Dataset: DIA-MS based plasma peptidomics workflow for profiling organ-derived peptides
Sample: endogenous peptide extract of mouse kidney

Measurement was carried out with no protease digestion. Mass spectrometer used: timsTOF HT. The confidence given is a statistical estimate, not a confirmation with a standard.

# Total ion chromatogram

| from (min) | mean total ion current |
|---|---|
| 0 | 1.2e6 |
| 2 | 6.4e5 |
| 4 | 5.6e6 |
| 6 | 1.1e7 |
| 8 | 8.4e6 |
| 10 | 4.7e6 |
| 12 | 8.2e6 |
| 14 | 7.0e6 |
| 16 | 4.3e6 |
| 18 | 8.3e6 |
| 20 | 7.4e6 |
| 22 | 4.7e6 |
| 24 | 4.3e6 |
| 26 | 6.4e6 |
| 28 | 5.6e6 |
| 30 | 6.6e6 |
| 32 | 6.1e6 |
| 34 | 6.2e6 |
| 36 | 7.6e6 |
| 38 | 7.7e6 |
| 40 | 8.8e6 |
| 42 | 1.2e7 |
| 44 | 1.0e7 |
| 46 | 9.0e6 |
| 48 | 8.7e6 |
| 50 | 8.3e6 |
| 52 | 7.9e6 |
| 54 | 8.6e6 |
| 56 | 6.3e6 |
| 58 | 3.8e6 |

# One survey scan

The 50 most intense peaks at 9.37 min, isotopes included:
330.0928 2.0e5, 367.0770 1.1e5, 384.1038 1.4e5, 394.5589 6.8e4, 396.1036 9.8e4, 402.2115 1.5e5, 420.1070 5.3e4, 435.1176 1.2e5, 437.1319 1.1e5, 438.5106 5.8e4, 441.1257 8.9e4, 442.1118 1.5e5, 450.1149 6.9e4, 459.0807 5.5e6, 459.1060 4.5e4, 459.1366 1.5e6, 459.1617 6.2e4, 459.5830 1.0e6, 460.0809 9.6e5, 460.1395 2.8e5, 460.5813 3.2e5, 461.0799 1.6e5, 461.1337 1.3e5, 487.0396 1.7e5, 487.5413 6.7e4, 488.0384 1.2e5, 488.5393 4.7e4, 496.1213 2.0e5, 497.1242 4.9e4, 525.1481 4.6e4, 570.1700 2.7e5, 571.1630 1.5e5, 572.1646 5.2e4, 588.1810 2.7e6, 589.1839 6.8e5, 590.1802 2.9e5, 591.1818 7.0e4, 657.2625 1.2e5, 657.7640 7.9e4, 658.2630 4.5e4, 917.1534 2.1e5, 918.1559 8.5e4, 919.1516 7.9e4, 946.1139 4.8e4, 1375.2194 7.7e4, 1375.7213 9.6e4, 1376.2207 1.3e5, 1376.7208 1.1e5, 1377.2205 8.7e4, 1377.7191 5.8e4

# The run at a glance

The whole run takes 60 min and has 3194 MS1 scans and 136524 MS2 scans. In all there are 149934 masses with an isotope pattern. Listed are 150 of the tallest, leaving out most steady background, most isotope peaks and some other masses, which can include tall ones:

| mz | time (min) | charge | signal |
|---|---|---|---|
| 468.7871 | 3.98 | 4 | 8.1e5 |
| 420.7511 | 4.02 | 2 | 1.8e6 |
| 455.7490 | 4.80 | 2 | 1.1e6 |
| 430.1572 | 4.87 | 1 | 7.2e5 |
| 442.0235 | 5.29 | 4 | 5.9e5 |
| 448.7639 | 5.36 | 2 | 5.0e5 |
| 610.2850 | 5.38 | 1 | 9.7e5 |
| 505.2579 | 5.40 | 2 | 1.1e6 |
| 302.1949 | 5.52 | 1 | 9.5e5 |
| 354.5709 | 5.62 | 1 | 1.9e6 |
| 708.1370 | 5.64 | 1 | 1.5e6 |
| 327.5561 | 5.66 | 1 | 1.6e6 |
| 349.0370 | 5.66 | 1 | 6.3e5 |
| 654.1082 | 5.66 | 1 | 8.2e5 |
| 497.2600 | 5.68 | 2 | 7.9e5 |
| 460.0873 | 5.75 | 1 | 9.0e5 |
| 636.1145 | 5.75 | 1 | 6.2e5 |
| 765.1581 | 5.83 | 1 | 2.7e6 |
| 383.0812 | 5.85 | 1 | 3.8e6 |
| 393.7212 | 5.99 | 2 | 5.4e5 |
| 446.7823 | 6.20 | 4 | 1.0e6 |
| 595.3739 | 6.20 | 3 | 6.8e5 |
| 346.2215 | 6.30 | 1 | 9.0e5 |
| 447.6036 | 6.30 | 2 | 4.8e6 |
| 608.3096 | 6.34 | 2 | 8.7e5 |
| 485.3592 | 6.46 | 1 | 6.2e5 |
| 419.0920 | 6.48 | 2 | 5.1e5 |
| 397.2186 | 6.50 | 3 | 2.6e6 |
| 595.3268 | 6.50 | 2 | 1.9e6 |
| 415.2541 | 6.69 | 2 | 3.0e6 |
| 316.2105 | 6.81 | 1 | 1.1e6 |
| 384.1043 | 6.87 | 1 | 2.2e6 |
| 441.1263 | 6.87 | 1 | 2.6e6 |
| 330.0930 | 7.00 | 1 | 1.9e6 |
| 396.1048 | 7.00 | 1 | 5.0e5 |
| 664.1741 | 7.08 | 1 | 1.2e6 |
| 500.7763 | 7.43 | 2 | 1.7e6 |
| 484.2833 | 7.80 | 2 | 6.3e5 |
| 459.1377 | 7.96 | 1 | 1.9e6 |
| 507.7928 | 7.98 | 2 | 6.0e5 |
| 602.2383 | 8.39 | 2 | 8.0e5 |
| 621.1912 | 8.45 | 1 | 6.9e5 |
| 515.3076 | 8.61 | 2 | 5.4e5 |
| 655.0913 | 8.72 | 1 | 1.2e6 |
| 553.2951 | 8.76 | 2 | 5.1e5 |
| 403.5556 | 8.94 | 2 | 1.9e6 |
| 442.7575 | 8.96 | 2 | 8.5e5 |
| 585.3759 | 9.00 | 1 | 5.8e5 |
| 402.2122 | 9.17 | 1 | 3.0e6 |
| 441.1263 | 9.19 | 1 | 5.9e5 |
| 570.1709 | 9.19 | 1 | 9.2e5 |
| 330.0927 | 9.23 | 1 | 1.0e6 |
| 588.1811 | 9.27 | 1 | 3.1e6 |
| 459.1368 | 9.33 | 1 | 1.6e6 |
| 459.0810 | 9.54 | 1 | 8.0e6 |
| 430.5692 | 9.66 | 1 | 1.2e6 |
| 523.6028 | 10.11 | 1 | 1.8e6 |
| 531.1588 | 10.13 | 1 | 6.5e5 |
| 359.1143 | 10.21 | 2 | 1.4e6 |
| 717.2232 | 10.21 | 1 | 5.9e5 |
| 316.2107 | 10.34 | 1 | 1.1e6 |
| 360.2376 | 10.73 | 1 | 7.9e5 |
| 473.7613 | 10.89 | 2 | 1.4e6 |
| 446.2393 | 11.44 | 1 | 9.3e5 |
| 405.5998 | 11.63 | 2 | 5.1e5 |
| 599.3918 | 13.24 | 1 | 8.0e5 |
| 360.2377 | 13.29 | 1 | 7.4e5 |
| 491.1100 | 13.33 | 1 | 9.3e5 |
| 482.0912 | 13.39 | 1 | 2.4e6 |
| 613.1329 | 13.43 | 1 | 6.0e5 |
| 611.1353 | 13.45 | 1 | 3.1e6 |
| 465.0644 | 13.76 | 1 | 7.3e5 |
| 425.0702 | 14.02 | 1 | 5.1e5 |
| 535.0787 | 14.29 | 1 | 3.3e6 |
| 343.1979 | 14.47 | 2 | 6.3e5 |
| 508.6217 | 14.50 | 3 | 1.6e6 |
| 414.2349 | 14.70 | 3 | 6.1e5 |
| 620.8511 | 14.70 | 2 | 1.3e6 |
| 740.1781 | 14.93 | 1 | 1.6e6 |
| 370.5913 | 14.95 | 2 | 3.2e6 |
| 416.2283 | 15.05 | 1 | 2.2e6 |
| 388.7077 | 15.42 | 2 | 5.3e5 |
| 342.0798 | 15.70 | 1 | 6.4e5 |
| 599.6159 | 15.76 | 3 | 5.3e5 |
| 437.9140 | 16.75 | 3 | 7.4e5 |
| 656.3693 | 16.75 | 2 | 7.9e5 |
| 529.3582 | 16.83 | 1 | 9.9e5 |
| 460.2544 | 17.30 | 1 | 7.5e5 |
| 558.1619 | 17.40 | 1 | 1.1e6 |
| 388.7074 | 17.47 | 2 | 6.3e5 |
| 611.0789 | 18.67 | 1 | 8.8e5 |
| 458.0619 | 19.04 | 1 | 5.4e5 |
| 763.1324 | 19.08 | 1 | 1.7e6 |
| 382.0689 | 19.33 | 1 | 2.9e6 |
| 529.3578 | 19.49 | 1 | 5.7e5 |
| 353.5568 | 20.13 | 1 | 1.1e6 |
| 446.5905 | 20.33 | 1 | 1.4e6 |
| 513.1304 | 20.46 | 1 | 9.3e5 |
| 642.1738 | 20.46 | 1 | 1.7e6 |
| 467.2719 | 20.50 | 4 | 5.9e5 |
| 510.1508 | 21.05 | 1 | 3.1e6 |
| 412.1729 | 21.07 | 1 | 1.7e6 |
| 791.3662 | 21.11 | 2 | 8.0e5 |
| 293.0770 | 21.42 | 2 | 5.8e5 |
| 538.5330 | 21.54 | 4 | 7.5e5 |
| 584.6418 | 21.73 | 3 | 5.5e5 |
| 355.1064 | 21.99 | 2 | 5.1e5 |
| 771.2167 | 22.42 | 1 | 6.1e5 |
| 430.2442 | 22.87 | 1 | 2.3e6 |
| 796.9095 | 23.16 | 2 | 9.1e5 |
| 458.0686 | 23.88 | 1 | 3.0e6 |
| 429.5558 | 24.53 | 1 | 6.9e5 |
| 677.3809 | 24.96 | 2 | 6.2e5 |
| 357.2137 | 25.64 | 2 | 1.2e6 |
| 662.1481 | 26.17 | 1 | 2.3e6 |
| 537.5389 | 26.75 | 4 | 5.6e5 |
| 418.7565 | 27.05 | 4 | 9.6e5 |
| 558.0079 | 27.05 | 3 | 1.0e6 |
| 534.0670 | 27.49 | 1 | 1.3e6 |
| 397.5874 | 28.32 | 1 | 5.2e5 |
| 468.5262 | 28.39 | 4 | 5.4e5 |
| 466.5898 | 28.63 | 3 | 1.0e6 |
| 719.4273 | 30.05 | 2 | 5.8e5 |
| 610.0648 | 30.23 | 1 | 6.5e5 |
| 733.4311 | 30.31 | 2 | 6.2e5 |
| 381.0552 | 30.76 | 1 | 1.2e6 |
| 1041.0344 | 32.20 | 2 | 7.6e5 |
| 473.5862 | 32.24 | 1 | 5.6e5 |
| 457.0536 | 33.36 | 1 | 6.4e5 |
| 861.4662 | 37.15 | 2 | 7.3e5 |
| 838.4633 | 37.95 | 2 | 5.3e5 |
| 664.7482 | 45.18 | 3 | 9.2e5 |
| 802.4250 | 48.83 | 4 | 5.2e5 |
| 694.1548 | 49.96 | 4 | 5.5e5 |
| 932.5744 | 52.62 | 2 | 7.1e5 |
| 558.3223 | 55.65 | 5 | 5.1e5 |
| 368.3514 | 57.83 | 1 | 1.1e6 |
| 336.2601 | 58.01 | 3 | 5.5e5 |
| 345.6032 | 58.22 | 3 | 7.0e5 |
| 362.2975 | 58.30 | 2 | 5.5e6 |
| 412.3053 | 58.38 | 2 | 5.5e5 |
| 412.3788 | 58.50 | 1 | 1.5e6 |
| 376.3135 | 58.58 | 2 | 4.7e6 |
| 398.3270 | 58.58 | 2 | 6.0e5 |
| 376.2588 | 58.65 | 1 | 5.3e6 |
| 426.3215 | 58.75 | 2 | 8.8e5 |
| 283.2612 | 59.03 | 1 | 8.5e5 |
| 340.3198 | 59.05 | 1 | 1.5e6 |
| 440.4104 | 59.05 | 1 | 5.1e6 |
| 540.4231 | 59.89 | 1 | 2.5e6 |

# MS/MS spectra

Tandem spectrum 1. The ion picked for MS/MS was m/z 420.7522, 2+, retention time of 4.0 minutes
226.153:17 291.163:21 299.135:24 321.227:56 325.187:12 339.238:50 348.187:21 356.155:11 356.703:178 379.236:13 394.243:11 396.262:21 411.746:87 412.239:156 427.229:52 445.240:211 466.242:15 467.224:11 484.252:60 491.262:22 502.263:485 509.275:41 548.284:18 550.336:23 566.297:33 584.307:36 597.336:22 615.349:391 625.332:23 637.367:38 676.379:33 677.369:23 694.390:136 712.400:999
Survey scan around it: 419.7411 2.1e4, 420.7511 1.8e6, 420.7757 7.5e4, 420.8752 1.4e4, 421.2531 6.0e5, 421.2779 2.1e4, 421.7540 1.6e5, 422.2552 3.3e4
Ranking:
1. KPLGPGSGK	99%
Source protein: Cytochrome P450 4B1 (Cyp4b1, Q64462)
Assigned peaks: b2 at 226.153, y3 at 291.163, internal-GPGS at 299.135, b3-H2O at 321.227, internal-LGPG at 325.187, b3 at 339.238, y4 at 348.187, y8^2 at 356.703, b4-NH3 at 379.236, b4 at 396.262, precursor-H2O^2 at 411.746, precursor-NH3^2 at 412.239, y5-H2O at 427.229, y5 at 445.240, y6-H2O at 484.252, y6 at 502.263, internal-PLGPGS at 509.275, b6 at 550.336, y7-H2O at 597.336, y7 at 615.349, b7 at 637.367, b8-H2O at 676.379, b8-NH3 at 677.369, b8 at 694.390, y8 at 712.400

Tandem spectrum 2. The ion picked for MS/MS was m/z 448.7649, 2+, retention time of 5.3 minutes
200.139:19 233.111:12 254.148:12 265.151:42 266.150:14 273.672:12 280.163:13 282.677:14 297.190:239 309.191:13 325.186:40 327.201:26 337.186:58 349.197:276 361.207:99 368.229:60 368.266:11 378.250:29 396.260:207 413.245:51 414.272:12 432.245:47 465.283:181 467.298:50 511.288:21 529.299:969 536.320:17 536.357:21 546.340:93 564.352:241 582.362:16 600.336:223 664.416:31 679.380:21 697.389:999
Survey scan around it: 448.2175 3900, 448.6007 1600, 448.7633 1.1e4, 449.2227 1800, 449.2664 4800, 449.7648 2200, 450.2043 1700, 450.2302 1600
Ranking:
1. AKPAPAKVD	99%
Source protein: Non-histone chromosomal protein HMG-14 (Hmgn1, P18608)
Assigned peaks: b2 at 200.139, y2 at 233.111, y5^2 at 265.151, internal-PAP at 266.150, b3-NH3 at 280.163, b3 at 297.190, internal-PAPA at 337.186, y7^2 at 349.197, y3 at 361.207, b4 at 368.229, internal-PAKV at 396.260, y8^2 at 413.245, y4 at 432.245, b5 at 465.283, y5-H2O at 511.288, y5 at 529.299, b6 at 536.320, internal-PAPAKV at 564.352, y6 at 600.336, b7 at 664.416, y7-H2O at 679.380, y7 at 697.389

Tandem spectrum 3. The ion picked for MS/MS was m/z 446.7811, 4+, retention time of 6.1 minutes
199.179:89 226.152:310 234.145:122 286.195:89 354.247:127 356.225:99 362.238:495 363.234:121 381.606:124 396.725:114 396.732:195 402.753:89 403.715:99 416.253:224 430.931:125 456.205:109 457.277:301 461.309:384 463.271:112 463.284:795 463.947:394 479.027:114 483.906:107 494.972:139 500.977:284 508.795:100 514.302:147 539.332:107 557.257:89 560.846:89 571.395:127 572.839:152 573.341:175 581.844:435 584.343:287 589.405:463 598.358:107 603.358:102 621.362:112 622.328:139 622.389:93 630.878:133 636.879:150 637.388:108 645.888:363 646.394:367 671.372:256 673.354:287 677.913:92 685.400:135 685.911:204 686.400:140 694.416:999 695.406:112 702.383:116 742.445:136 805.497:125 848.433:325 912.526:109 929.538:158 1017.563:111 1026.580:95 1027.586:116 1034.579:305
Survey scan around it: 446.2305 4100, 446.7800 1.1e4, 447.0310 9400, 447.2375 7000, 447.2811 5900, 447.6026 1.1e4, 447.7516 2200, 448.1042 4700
Ranking:
1. AVLLPKKTESQKVKSK	99%
Source protein: Histone H2A.J (H2aj, Q8R1M2)
Assigned peaks: y2 at 234.145, y5-H2O^2 at 286.195, y3 at 362.238, y7^2 at 402.753, y11^3 at 430.931, y4 at 461.309, y12^3 at 463.284, y13^3 at 500.977, y9-H2O^2 at 508.795, y5-H2O at 571.395, y10-H2O^2 at 572.839, y10-H2O^2+i at 573.341, y10^2 at 581.844, internal-PKKTE at 584.343, y5 at 589.405, b11^2 at 598.358, y11-H2O^2 at 636.879, y11^2 at 645.888, y11^2+i at 646.394, internal-PKKTES at 671.372, y12-NH3^2 at 685.911, y12^2 at 694.416, y13-NH3^2 at 742.445, y9-NH3 at 1017.563, y9 at 1034.579

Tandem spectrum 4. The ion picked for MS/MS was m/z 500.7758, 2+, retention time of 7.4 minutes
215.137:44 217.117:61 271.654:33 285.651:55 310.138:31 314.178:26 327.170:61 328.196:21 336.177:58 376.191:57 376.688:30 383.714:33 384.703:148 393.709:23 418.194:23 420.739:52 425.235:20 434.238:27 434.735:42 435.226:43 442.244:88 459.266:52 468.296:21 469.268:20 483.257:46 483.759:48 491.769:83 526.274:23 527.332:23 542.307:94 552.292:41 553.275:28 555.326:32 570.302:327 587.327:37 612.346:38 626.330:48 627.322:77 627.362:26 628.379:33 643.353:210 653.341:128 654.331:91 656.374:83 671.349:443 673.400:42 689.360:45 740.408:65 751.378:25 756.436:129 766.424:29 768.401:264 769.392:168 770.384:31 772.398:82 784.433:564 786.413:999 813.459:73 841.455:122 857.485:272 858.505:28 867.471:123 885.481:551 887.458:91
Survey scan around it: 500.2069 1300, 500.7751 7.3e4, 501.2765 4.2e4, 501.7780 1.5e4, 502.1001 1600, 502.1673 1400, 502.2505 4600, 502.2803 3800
Ranking:
1. LTPRSTQTP	99%
Source protein: N-acyl-aromatic-L-amino acid amidohydrolase (carboxylate-forming) (Acy3, Q91XE4)
Assigned peaks: b2 at 215.137, y2 at 217.117, y3-H2O at 327.170, y6-H2O^2 at 336.177, b7-H2O^2 at 383.714, y7-H2O^2 at 384.703, y7^2 at 393.709, internal-STQT at 418.194, b8-H2O^2 at 434.238, b8-NH3^2 at 434.735, y8-H2O^2 at 435.226, internal-TPRS at 442.244, b4 at 468.296, precursor-H2O^2 at 491.769, a5 at 527.332, b5 at 555.326, internal-PRSTQ at 570.302, a6 at 628.379, b6 at 656.374, y6-H2O at 671.349, y6 at 689.360, a7 at 756.436, b7-H2O at 766.424, y7-H2O at 768.401, y7-NH3 at 769.392, b7 at 784.433, y7 at 786.413, a8 at 857.485, b8-H2O at 867.471, b8 at 885.481, y8 at 887.458

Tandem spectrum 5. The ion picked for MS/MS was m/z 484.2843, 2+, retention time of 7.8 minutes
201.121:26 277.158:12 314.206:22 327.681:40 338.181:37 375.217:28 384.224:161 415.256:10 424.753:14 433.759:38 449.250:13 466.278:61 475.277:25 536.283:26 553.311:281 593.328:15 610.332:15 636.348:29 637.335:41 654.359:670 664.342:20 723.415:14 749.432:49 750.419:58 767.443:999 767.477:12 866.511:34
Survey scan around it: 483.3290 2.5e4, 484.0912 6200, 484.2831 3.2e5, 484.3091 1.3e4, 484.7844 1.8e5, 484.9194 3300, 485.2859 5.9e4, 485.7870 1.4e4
Ranking:
1. TVLTSKYR	99%
Source protein: Hemoglobin subunit alpha (Hba, P01942) (or a close relative)
Assigned peaks: b2 at 201.121, y4^2 at 277.158, b3 at 314.206, y5^2 at 327.681, y2 at 338.181, y6-H2O^2 at 375.217, y6^2 at 384.224, b4 at 415.256, y7-H2O^2 at 424.753, y7^2 at 433.759, y3-NH3 at 449.250, y3 at 466.278, precursor-H2O^2 at 475.277, y4-NH3 at 536.283, y4 at 553.311, y5-H2O at 636.348, y5-NH3 at 637.335, y5 at 654.359, y6-H2O at 749.432, y6-NH3 at 750.419, y6 at 767.443, y7 at 866.511

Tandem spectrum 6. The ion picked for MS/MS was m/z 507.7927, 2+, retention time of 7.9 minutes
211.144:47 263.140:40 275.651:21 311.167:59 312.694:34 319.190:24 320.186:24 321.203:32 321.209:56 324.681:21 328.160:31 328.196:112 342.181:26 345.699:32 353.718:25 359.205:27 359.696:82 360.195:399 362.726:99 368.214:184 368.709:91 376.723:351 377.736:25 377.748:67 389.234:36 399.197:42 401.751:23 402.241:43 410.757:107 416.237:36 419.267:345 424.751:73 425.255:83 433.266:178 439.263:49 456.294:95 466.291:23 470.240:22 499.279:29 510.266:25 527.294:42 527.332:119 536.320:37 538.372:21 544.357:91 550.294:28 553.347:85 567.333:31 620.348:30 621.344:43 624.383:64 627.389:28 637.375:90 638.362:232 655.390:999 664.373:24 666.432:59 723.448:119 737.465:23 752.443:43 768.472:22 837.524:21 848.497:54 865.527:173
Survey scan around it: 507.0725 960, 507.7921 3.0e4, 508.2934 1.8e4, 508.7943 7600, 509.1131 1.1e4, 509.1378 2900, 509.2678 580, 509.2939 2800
Ranking:
1. KKAQAQPIM	98%
Source protein: ATP synthase peripheral stalk subunit b, mitochondrial (Atp5pb, Q9CQQ7)
Assigned peaks: internal-PI at 211.144, y2 at 263.140, b6-H2O^2 at 319.190, internal-QAQ at 328.160, b6^2 at 328.196, y3 at 360.195, b7-NH3^2 at 368.214, b7^2 at 376.723, internal-AQAQ at 399.197, b8-NH3^2 at 424.751, b8^2 at 433.266, b4-NH3 at 439.263, b4 at 456.294, y4-H2O at 470.240, precursor-NH3^2 at 499.279, b5 at 527.332, b6-H2O at 637.375, b6-NH3 at 638.362, b6 at 655.390, b7 at 752.443, b8-NH3 at 848.497, b8 at 865.527

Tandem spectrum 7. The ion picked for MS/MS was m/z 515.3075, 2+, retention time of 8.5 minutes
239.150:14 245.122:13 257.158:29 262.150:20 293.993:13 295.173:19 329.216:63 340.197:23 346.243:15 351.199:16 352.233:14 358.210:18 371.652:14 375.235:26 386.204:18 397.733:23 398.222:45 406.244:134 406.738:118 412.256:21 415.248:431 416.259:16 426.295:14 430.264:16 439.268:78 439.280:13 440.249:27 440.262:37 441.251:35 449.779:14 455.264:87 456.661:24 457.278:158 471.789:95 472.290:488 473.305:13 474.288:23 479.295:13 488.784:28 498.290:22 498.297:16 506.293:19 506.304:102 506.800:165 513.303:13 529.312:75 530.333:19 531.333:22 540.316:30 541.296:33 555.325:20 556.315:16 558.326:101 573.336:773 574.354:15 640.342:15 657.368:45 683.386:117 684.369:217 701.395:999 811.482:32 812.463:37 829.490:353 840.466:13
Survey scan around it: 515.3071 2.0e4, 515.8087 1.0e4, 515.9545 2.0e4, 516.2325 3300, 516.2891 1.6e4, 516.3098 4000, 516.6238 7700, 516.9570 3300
Ranking:
1. SLKQTPLSR	99%
Source protein: Clathrin light chain B (Cltb, Q6IRU5)
Assigned peaks: y2-NH3 at 245.122, y2 at 262.150, b3 at 329.216, y6^2 at 351.199, y3-NH3 at 358.210, y3 at 375.235, y7-H2O^2 at 406.244, y7-NH3^2 at 406.738, y7^2 at 415.248, b4-H2O at 439.268, b4-NH3 at 440.249, y4-NH3 at 455.264, b4 at 457.278, y8^2 at 471.789, y4 at 472.290, precursor-H2O^2 at 506.304, precursor-NH3^2 at 506.800, a5 at 530.333, b5-H2O at 540.316, b5-NH3 at 541.296, y5-H2O at 555.325, y5-NH3 at 556.315, b5 at 558.326, y5 at 573.336, y6-H2O at 683.386, y6-NH3 at 684.369, y6 at 701.395, y7-H2O at 811.482, y7-NH3 at 812.463, y7 at 829.490

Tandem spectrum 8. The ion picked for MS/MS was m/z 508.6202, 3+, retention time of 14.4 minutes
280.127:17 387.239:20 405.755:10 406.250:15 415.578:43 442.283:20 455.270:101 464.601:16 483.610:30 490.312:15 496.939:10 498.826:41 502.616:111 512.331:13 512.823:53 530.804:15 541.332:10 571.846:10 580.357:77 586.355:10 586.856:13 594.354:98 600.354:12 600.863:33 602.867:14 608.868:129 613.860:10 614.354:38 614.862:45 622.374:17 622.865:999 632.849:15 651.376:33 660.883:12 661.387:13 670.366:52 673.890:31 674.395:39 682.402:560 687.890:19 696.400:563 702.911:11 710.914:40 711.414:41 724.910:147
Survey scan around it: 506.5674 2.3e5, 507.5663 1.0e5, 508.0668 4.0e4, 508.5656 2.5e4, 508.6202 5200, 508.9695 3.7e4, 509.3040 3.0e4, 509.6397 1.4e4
Ranking:
1. ALKRQGRTLYGFGG	99%
Source protein: Histone H4 (H4c1, P62806)
Assigned peaks: y3 at 280.127, b7^2 at 405.755, precursor-H2O^3 at 502.616, b9^2 at 512.823, b5-NH3 at 580.357, b10^2 at 594.354, b11-H2O^2 at 613.860, b11-NH3^2 at 614.354, b11^2 at 622.865, y12^2 at 670.366, b12-NH3^2 at 687.890, b12^2 at 696.400, b13^2 at 724.910

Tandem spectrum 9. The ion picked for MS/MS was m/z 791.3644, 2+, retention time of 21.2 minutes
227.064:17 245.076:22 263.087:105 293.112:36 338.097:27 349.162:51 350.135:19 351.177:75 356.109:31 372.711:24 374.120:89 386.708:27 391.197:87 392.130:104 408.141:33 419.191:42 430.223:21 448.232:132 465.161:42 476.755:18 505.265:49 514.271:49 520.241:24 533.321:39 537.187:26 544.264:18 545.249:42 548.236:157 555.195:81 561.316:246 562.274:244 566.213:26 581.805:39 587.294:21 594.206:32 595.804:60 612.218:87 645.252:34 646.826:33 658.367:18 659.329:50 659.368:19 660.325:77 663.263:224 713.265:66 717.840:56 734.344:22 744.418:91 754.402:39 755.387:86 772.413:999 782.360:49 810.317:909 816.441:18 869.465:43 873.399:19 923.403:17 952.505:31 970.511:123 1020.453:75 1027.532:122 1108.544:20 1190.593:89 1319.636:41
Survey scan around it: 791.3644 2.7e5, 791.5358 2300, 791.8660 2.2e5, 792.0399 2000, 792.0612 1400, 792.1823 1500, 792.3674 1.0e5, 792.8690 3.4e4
Ranking:
1. NPHVNPLPTGYEDE	99%
Source protein: Cytochrome c oxidase subunit 6A1, mitochondrial (Cox6a1, P43024)
Assigned peaks: y2-H2O at 245.076, y2 at 263.087, internal-YE at 293.112, b3 at 349.162, internal-GYE at 350.135, internal-HVN at 351.177, y3-H2O at 374.120, b7^2 at 386.708, y3 at 392.130, internal-YED at 408.141, internal-PTGY at 419.191, b4-H2O at 430.223, b4 at 448.232, internal-GYED at 465.161, b9-H2O^2 at 476.755, b10-H2O^2 at 505.265, b10^2 at 514.271, y4-H2O at 537.187, b5-H2O at 544.264, b5-NH3 at 545.249, internal-PTGYE at 548.236, y4 at 555.195, b5 at 562.274, b11-NH3^2 at 587.294, y5-H2O at 594.206, b11^2 at 595.804, y5 at 612.218, internal-PHVNPL at 658.367, b6 at 659.329, b12^2 at 660.325, internal-PTGYED at 663.263, y6 at 713.265, b13^2 at 717.840, y13^2 at 734.344, a7 at 744.418, b7-H2O at 754.402, b7-NH3 at 755.387, b7 at 772.413, precursor-H2O^2 at 782.360, y7 at 810.317, b8 at 869.465, y8 at 923.403, b9-H2O at 952.505, b9 at 970.511, y9 at 1020.453, b10 at 1027.532, b11 at 1190.593, b12 at 1319.636

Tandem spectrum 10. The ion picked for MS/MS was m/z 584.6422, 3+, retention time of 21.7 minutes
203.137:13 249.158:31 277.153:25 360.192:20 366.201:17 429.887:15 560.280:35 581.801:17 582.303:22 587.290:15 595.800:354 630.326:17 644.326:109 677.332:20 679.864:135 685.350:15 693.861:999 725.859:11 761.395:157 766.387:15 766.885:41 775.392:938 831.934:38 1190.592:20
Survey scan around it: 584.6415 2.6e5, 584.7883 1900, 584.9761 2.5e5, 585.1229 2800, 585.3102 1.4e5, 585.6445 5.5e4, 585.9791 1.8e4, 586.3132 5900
Ranking:
1. KGNYSERVGAGAPVYLA	90%
Source protein: Histone H2A type 1-B (H2ac4, C0HKE1) (or a close relative)
Assigned peaks: y2 at 203.137, internal-YL-CO at 249.158, internal-YL at 277.153, internal-PVY at 360.192, y3 at 366.201, b11^2 at 560.280, b12-NH3^2 at 587.290, b12^2 at 595.800, b13^2 at 644.326, b14-NH3^2 at 685.350, b14^2 at 693.861, b15-H2O^2 at 766.387, b15-NH3^2 at 766.885, b15^2 at 775.392, b16^2 at 831.934, b12 at 1190.592

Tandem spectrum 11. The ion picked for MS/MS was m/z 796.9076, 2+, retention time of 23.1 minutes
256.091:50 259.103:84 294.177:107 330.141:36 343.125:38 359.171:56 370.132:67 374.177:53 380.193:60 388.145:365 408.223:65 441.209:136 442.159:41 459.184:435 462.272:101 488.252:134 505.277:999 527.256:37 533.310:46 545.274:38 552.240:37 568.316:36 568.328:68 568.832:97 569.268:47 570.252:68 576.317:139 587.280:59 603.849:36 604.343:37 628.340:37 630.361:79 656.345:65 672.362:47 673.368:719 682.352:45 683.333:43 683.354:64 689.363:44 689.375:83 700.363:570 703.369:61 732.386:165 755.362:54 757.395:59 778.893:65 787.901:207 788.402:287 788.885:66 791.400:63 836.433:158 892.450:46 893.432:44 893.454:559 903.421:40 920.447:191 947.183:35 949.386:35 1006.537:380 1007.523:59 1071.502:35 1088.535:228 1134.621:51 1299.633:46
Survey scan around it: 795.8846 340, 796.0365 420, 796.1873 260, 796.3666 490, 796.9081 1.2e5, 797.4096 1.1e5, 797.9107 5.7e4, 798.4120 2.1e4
Ranking:
1. [+42.0106]-SSGNAKIGYPAPNFK	99%
Source protein: Peroxiredoxin-1 (Prdx1, P35700)
Assigned peaks: b3-H2O at 256.091, internal-SGN at 259.103, y2 at 294.177, internal-SGNA at 330.141, internal-PNF at 359.171, b4-H2O at 370.132, internal-PAPN at 380.193, b4 at 388.145, y3 at 408.223, b5-NH3 at 442.159, b5 at 459.184, internal-KIGY at 462.272, y4-NH3 at 488.252, y4 at 505.277, b6-H2O at 569.268, b6-NH3 at 570.252, y5 at 576.317, b6 at 587.280, y6-NH3 at 656.345, y6 at 673.368, b7-H2O at 682.352, b7-NH3 at 683.333, b7 at 700.363, y14^2 at 732.386, b8 at 757.395, precursor-H2O^2 at 787.901, precursor-NH3^2 at 788.402, y7 at 836.433, a9 at 892.450, y8 at 893.454, b9-NH3 at 903.421, b9 at 920.447, y9 at 1006.537, b11-NH3 at 1071.502, b11 at 1088.535, y10 at 1134.621, b13 at 1299.633

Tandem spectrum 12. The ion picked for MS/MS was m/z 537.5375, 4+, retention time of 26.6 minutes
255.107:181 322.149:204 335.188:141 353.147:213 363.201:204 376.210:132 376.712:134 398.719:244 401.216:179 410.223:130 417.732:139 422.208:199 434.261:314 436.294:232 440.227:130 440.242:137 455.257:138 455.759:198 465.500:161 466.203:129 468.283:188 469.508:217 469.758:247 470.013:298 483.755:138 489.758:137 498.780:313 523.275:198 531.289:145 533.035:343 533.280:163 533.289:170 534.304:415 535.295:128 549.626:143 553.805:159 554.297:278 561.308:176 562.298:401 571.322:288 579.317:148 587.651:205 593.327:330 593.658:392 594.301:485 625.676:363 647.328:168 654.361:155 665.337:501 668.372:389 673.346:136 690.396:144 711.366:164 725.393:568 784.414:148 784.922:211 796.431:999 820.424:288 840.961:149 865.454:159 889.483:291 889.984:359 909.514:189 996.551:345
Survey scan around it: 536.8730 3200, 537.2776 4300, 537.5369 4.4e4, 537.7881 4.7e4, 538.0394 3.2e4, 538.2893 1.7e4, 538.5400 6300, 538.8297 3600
Ranking:
1. QGSPPLKEWQSLAGPHSSKL	99%
Source protein: Peroxisomal bifunctional enzyme (Ehhadh, Q9DBM2)
Assigned peaks: b3-H2O at 255.107, internal-PHS at 322.149, b4-NH3 at 353.147, y7^2 at 363.201, y8^2 at 398.719, b8-H2O^2 at 410.223, y4 at 434.261, internal-PPLK at 436.294, internal-HSSK at 440.227, y9^2 at 455.257, internal-PLKE at 468.283, y17^4 at 469.508, y17^4+i at 469.758, y17^4+2i at 470.013, y10^2 at 498.780, y14^3 at 523.275, precursor-H2O^4 at 533.035, precursor-NH3^4 at 533.280, precursor-H2O^4+i at 533.289, y11-H2O^2 at 553.805, y5-NH3 at 554.297, b6-H2O at 562.298, y5 at 571.322, y16^3 at 593.327, y16^3+i at 593.658, y17^3 at 625.676, y12-NH3^2 at 647.328, internal-PLKEW at 654.361, y6 at 668.372, b7-H2O at 690.396, y13-H2O^2 at 711.366, y7 at 725.393, y14^2 at 784.414, y14^2+i at 784.922, y8 at 796.431, b8-NH3 at 820.424, y15^2 at 840.961, y16^2 at 889.483, y16^2+i at 889.984, y9 at 909.514, y10 at 996.551

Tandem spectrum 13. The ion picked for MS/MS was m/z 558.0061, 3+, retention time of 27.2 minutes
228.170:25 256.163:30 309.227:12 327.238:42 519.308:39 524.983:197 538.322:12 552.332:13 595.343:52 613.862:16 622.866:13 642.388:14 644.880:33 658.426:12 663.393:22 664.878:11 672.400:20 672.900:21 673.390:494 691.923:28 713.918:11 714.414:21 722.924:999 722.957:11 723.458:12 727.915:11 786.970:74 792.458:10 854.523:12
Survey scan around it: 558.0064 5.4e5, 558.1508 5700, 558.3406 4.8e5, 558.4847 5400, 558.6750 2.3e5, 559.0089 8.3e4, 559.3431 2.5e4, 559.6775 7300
Ranking:
1. VKVGVNGFGRIGRLVT	90%
Source protein: Glyceraldehyde-3-phosphate dehydrogenase (Gapdh, P16858)
Assigned peaks: b2 at 228.170, internal-VGV at 256.163, b3-H2O at 309.227, b3 at 327.238, y15^3 at 524.983, y10^2 at 538.322, precursor-NH3^3 at 552.332, y11^2 at 595.343, y12^2 at 644.880, y6 at 658.426, y13-NH3^2 at 664.878, y13^2 at 673.390, y14-H2O^2 at 713.918, y14-NH3^2 at 714.414, y14^2 at 722.924, y15^2 at 786.970, y8-NH3 at 854.523

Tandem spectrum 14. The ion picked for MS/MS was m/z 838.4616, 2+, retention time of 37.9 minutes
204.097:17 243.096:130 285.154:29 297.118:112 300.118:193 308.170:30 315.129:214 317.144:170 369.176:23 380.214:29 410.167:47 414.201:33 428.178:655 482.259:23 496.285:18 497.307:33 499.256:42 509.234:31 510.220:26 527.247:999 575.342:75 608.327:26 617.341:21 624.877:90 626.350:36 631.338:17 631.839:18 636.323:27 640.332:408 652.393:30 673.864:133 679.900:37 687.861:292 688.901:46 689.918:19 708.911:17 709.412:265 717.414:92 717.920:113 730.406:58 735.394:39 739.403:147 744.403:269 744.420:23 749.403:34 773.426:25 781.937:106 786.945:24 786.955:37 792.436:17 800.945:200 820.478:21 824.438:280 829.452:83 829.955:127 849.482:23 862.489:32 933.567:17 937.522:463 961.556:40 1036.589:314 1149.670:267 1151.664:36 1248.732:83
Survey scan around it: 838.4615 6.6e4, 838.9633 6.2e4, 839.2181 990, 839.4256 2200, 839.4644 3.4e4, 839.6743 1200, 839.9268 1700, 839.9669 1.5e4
Ranking:
1. [+42.0106]-AEGQVLVLDGRGHLLG	99%
Source protein: Large ribosomal subunit protein uL13 (Rpl13a, P19253)
Assigned peaks: b2 at 243.096, internal-GQV at 285.154, internal-EGQ-H2O at 297.118, b3 at 300.118, internal-GHL at 308.170, internal-EGQ at 315.129, b4-H2O at 410.167, internal-EGQV at 414.201, b4 at 428.178, y5 at 496.285, b5-H2O at 509.234, b5-NH3 at 510.220, b5 at 527.247, y11^2 at 575.342, y12^2 at 624.877, b6 at 640.332, y6 at 652.393, y13-H2O^2 at 679.900, b13^2 at 687.861, y13^2 at 688.901, y14-NH3^2 at 708.911, y7 at 709.412, y14^2 at 717.414, y14^2+i at 717.920, b14-H2O^2 at 735.394, b7 at 739.403, b14^2 at 744.403, y15-NH3^2 at 773.426, y15^2 at 781.937, b15-NH3^2 at 792.436, b15^2 at 800.945, y8 at 824.438, precursor-H2O^2 at 829.452, precursor-NH3^2 at 829.955, y9 at 937.522, y10 at 1036.589, y11 at 1149.670, y12 at 1248.732

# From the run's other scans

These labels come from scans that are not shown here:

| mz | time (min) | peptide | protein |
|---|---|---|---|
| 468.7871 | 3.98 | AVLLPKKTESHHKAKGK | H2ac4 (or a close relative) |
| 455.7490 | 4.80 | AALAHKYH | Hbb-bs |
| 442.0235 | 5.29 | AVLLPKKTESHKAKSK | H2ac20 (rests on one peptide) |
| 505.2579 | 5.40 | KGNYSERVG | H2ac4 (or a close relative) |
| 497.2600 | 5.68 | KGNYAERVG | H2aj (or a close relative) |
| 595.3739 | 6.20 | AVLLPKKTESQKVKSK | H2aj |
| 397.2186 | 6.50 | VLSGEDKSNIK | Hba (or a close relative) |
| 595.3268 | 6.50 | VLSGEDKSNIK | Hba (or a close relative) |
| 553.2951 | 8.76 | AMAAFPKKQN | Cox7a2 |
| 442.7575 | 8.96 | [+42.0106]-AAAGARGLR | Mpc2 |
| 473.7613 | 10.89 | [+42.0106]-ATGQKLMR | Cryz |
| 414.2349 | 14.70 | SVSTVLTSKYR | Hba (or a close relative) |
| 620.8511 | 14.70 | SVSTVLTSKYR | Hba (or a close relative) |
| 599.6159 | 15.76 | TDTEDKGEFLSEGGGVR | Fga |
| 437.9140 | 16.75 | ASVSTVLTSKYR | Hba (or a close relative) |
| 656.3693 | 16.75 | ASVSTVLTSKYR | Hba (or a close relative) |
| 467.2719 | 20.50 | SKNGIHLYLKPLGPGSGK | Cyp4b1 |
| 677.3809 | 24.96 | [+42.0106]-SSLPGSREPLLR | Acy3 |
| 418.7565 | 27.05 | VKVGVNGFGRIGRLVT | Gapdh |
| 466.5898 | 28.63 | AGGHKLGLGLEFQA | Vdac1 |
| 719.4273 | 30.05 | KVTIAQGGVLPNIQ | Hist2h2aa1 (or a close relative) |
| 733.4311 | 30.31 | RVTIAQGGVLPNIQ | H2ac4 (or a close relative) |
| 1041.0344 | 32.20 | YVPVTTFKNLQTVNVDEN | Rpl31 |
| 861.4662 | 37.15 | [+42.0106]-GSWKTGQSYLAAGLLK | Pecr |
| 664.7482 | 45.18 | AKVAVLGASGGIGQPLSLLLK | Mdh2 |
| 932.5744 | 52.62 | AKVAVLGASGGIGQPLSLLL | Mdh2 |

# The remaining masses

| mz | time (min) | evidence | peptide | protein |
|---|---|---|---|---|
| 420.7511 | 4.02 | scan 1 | KPLGPGSGK | Cyp4b1 |
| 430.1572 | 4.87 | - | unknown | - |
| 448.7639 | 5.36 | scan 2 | AKPAPAKVD | Hmgn1 |
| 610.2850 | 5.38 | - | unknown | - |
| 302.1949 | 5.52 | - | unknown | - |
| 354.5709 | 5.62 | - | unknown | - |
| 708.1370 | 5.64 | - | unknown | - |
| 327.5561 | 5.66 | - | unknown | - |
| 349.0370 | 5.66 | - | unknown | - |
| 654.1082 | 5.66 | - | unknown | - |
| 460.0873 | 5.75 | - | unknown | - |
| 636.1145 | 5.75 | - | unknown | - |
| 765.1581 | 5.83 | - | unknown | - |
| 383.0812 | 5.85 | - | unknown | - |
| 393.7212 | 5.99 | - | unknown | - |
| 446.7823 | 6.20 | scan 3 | AVLLPKKTESQKVKSK | H2aj |
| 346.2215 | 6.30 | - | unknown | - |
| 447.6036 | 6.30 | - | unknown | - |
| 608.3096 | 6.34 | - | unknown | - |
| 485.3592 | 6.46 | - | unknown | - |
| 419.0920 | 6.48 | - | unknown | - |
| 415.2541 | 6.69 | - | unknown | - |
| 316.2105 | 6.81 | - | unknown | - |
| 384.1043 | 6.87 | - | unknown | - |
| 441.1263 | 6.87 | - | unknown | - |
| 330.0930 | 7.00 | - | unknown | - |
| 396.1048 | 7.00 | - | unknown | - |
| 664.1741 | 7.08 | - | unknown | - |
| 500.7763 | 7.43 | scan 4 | LTPRSTQTP | Acy3 |
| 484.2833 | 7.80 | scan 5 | TVLTSKYR | Hba (or a close relative) |
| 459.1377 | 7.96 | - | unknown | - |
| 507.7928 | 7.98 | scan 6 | KKAQAQPIM | Atp5pb |
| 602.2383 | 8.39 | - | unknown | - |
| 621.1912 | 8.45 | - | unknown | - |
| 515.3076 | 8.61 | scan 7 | SLKQTPLSR | Cltb |
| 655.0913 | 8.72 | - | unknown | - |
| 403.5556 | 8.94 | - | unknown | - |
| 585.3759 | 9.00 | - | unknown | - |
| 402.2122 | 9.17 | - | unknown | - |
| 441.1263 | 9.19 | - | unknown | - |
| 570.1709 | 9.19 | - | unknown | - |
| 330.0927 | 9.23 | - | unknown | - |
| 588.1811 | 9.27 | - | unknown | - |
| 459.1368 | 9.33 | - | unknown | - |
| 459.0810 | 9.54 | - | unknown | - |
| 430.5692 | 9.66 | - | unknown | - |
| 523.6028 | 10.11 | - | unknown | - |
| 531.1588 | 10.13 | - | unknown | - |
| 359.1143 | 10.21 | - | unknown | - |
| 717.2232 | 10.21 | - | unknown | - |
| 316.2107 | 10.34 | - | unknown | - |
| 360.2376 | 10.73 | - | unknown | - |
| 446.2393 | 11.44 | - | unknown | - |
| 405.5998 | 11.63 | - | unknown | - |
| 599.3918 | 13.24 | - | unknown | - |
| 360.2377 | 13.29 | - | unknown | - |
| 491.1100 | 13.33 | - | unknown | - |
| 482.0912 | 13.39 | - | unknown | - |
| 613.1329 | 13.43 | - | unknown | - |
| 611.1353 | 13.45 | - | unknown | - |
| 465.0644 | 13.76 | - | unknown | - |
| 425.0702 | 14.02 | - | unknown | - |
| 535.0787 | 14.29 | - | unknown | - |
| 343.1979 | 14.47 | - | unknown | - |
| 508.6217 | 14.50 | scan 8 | ALKRQGRTLYGFGG | H4c1 |
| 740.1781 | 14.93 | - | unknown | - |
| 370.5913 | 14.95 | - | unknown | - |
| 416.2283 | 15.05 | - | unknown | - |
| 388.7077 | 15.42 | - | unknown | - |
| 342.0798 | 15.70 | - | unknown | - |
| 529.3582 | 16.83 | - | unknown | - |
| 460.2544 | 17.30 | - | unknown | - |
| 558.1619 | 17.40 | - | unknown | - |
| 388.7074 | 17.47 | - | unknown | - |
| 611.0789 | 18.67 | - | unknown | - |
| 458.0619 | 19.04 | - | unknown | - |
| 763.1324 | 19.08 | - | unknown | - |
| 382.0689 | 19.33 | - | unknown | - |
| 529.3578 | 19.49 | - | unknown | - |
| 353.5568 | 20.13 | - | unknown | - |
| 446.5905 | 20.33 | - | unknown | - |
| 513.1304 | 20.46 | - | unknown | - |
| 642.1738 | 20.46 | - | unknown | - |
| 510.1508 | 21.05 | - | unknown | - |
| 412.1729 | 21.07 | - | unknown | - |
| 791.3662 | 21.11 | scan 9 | NPHVNPLPTGYEDE | Cox6a1 |
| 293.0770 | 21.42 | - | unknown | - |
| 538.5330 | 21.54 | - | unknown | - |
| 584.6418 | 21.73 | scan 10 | KGNYSERVGAGAPVYLA | H2ac4 (or a close relative) |
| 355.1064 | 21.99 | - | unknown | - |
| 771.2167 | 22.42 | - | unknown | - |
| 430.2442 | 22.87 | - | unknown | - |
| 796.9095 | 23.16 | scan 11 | [+42.0106]-SSGNAKIGYPAPNFK | Prdx1 |
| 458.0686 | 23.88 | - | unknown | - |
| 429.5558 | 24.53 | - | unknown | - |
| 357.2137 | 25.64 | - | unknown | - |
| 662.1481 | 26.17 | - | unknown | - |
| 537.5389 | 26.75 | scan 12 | QGSPPLKEWQSLAGPHSSKL | Ehhadh |
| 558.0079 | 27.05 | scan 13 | VKVGVNGFGRIGRLVT | Gapdh |
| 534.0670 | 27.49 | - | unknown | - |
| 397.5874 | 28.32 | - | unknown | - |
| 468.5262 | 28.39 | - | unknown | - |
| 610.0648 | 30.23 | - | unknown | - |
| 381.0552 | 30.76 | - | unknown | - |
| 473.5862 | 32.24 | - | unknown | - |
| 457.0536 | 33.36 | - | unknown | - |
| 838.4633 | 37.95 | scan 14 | [+42.0106]-AEGQVLVLDGRGHLLG | Rpl13a |
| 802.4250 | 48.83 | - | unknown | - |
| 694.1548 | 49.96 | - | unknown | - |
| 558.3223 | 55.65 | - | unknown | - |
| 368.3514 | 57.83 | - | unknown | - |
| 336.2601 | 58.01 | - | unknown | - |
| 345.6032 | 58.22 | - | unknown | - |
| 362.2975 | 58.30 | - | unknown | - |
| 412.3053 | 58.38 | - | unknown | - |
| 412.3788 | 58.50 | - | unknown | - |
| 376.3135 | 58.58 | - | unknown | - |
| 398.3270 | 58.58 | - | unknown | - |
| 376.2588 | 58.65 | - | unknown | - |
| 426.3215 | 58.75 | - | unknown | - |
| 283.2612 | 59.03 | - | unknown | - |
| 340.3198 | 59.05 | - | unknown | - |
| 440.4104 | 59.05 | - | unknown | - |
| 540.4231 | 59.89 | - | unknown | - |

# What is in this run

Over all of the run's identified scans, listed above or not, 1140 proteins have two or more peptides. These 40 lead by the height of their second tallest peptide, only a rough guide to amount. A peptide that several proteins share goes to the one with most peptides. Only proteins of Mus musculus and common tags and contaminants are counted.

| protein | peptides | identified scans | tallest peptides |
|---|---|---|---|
| Hemoglobin subunit alpha (Hba, P01942) | 102 | 251 | 2.6e6 1.3e6 7.9e5 |
| Beta-globin (Hbb-bs, A8DUK4) | 74 | 176 | 1.1e6 9.2e5 4.3e5 |
| Histone H2A type 1-B (H2ac4, C0HKE1) (or a close relative) | 32 | 99 | 1.1e6 8.1e5 6.2e5 |
| Histone H2A.J (H2aj, Q8R1M2) | 12 | 38 | 1.0e6 7.9e5 4.4e5 |
| Malate dehydrogenase, mitochondrial (Mdh2, P08249) | 16 | 57 | 9.2e5 7.1e5 9.4e4 |
| N-acyl-aromatic-L-amino acid amidohydrolase (carboxylate-forming) (Acy3, Q91XE4) | 11 | 30 | 1.7e6 6.2e5 3.3e5 |
| Cytochrome P450 4B1 (Cyp4b1, Q64462) | 15 | 50 | 1.8e6 5.9e5 3.6e5 |
| Cytochrome c oxidase subunit 7A2, mitochondrial (Cox7a2, P48771) | 17 | 55 | 5.1e5 4.4e5 2.4e5 |
| NADH dehydrogenase [ubiquinone] 1 beta subcomplex subunit 1 (Ndufb1, P0DN34) | 3 | 12 | 4.4e5 4.4e5 0 |
| Glyceraldehyde-3-phosphate dehydrogenase (Gapdh, P16858) | 21 | 49 | 1.0e6 3.8e5 1.5e5 |
| Cytochrome c oxidase subunit 6C (Cox6c, Q9CPQ1) | 21 | 48 | 4.2e5 3.3e5 9.6e4 |
| Acyl-coenzyme A diphosphatase NUDT19 (Nudt19, P11930) | 43 | 81 | 2.8e5 2.4e5 1.6e5 |
| Cytochrome b-c1 complex subunit 9 (Uqcr10, Q8R1I1) | 5 | 13 | 2.8e5 2.4e5 2.3e5 |
| Vimentin (Vim, P20152) | 36 | 66 | 2.5e5 2.3e5 1.2e5 |
| Cytochrome c oxidase subunit 6A1, mitochondrial (Cox6a1, P43024) | 27 | 57 | 8.0e5 2.2e5 6.5e4 |
| ATP synthase peripheral stalk subunit b, mitochondrial (Atp5pb, Q9CQQ7) | 6 | 14 | 6.0e5 2.2e5 7.2e4 |
| Cytochrome c1, heme protein, mitochondrial (Cyc1, Q9D0M3) | 6 | 25 | 3.8e5 2.1e5 7.5e4 |
| Mitochondrial pyruvate carrier 2 (Mpc2, Q9D023) | 10 | 20 | 8.5e5 2.1e5 3.5e4 |
| Cytochrome c, somatic (Cycs, P62897) | 13 | 32 | 2.4e5 2.0e5 1.4e5 |
| Non-histone chromosomal protein HMG-14 (Hmgn1, P18608) | 5 | 11 | 5.0e5 2.0e5 3.7e4 |
| ATP synthase peripheral stalk subunit F6, mitochondrial (Atp5pf, P97450) | 37 | 118 | 2.5e5 1.9e5 1.8e5 |
| Sterol carrier protein 2 (Scp2, P32020) | 27 | 70 | 2.1e5 1.8e5 1.7e5 |
| Glutathione S-transferase P 2 (Gstp2, P46425) (or a close relative) | 8 | 19 | 3.6e5 1.8e5 4.3e4 |
| Cytochrome c oxidase subunit 7C, mitochondrial (Cox7c, P17665) | 16 | 54 | 2.0e5 1.7e5 1.3e5 |
| Hydroxyacyl-coenzyme A dehydrogenase, mitochondrial (Hadh, Q61425) | 13 | 48 | 1.7e6 1.7e5 1.5e5 |
| Inorganic pyrophosphatase 2, mitochondrial (Ppa2, Q91VM9) | 8 | 17 | 2.0e5 1.7e5 3.2e4 |
| ATP synthase peripheral stalk subunit OSCP, mitochondrial (Atp5po, Q9DB20) | 19 | 68 | 3.6e5 1.6e5 4.5e4 |
| Histone H4 (H4c1, P62806) | 16 | 31 | 1.6e6 1.6e5 1.1e5 |
| Clathrin light chain B (Cltb, Q6IRU5) | 3 | 15 | 5.4e5 1.5e5 6.2e4 |
| ATP synthase F(1) complex subunit alpha, mitochondrial (Atp5f1a, Q03265) | 23 | 46 | 4.2e5 1.4e5 8.7e4 |
| Glyoxylate reductase/hydroxypyruvate reductase (Grhpr, Q91Z53) | 8 | 35 | 3.5e5 1.4e5 1.1e5 |
| Histone H2A type 2-A (Hist2h2aa1, Q6GSS7) (or a close relative) | 10 | 29 | 5.8e5 1.4e5 3.7e4 |
| Sorting nexin-3 (Snx3, O70492) | 5 | 8 | 1.4e5 1.4e5 4.3e4 |
| Protein phosphatase 1 regulatory subunit 1A (Ppp1r1a, Q9ERT9) | 21 | 41 | 1.7e5 1.3e5 5.9e4 |
| Large ribosomal subunit protein eL6 (Rpl6, P47911) | 5 | 34 | 2.6e5 1.2e5 1.1e5 |
| Adenylate kinase 4, mitochondrial (Ak4, Q9WUR9) | 5 | 17 | 2.6e5 1.2e5 2.1e4 |
| Cytochrome c oxidase subunit 7B, mitochondrial (Cox7b, P56393) | 5 | 16 | 1.8e5 1.2e5 7.9e4 |
| Acyl-CoA-binding protein (Dbi, P31786) | 19 | 47 | 2.5e5 1.1e5 4.0e4 |
| Peroxisomal acyl-coenzyme A oxidase 1 (Acox1, Q9R0H0) | 25 | 41 | 1.4e5 1.1e5 8.4e4 |
| 10 kDa heat shock protein, mitochondrial (Hspe1, Q64433) | 18 | 33 | 1.2e5 1.1e5 6.2e4 |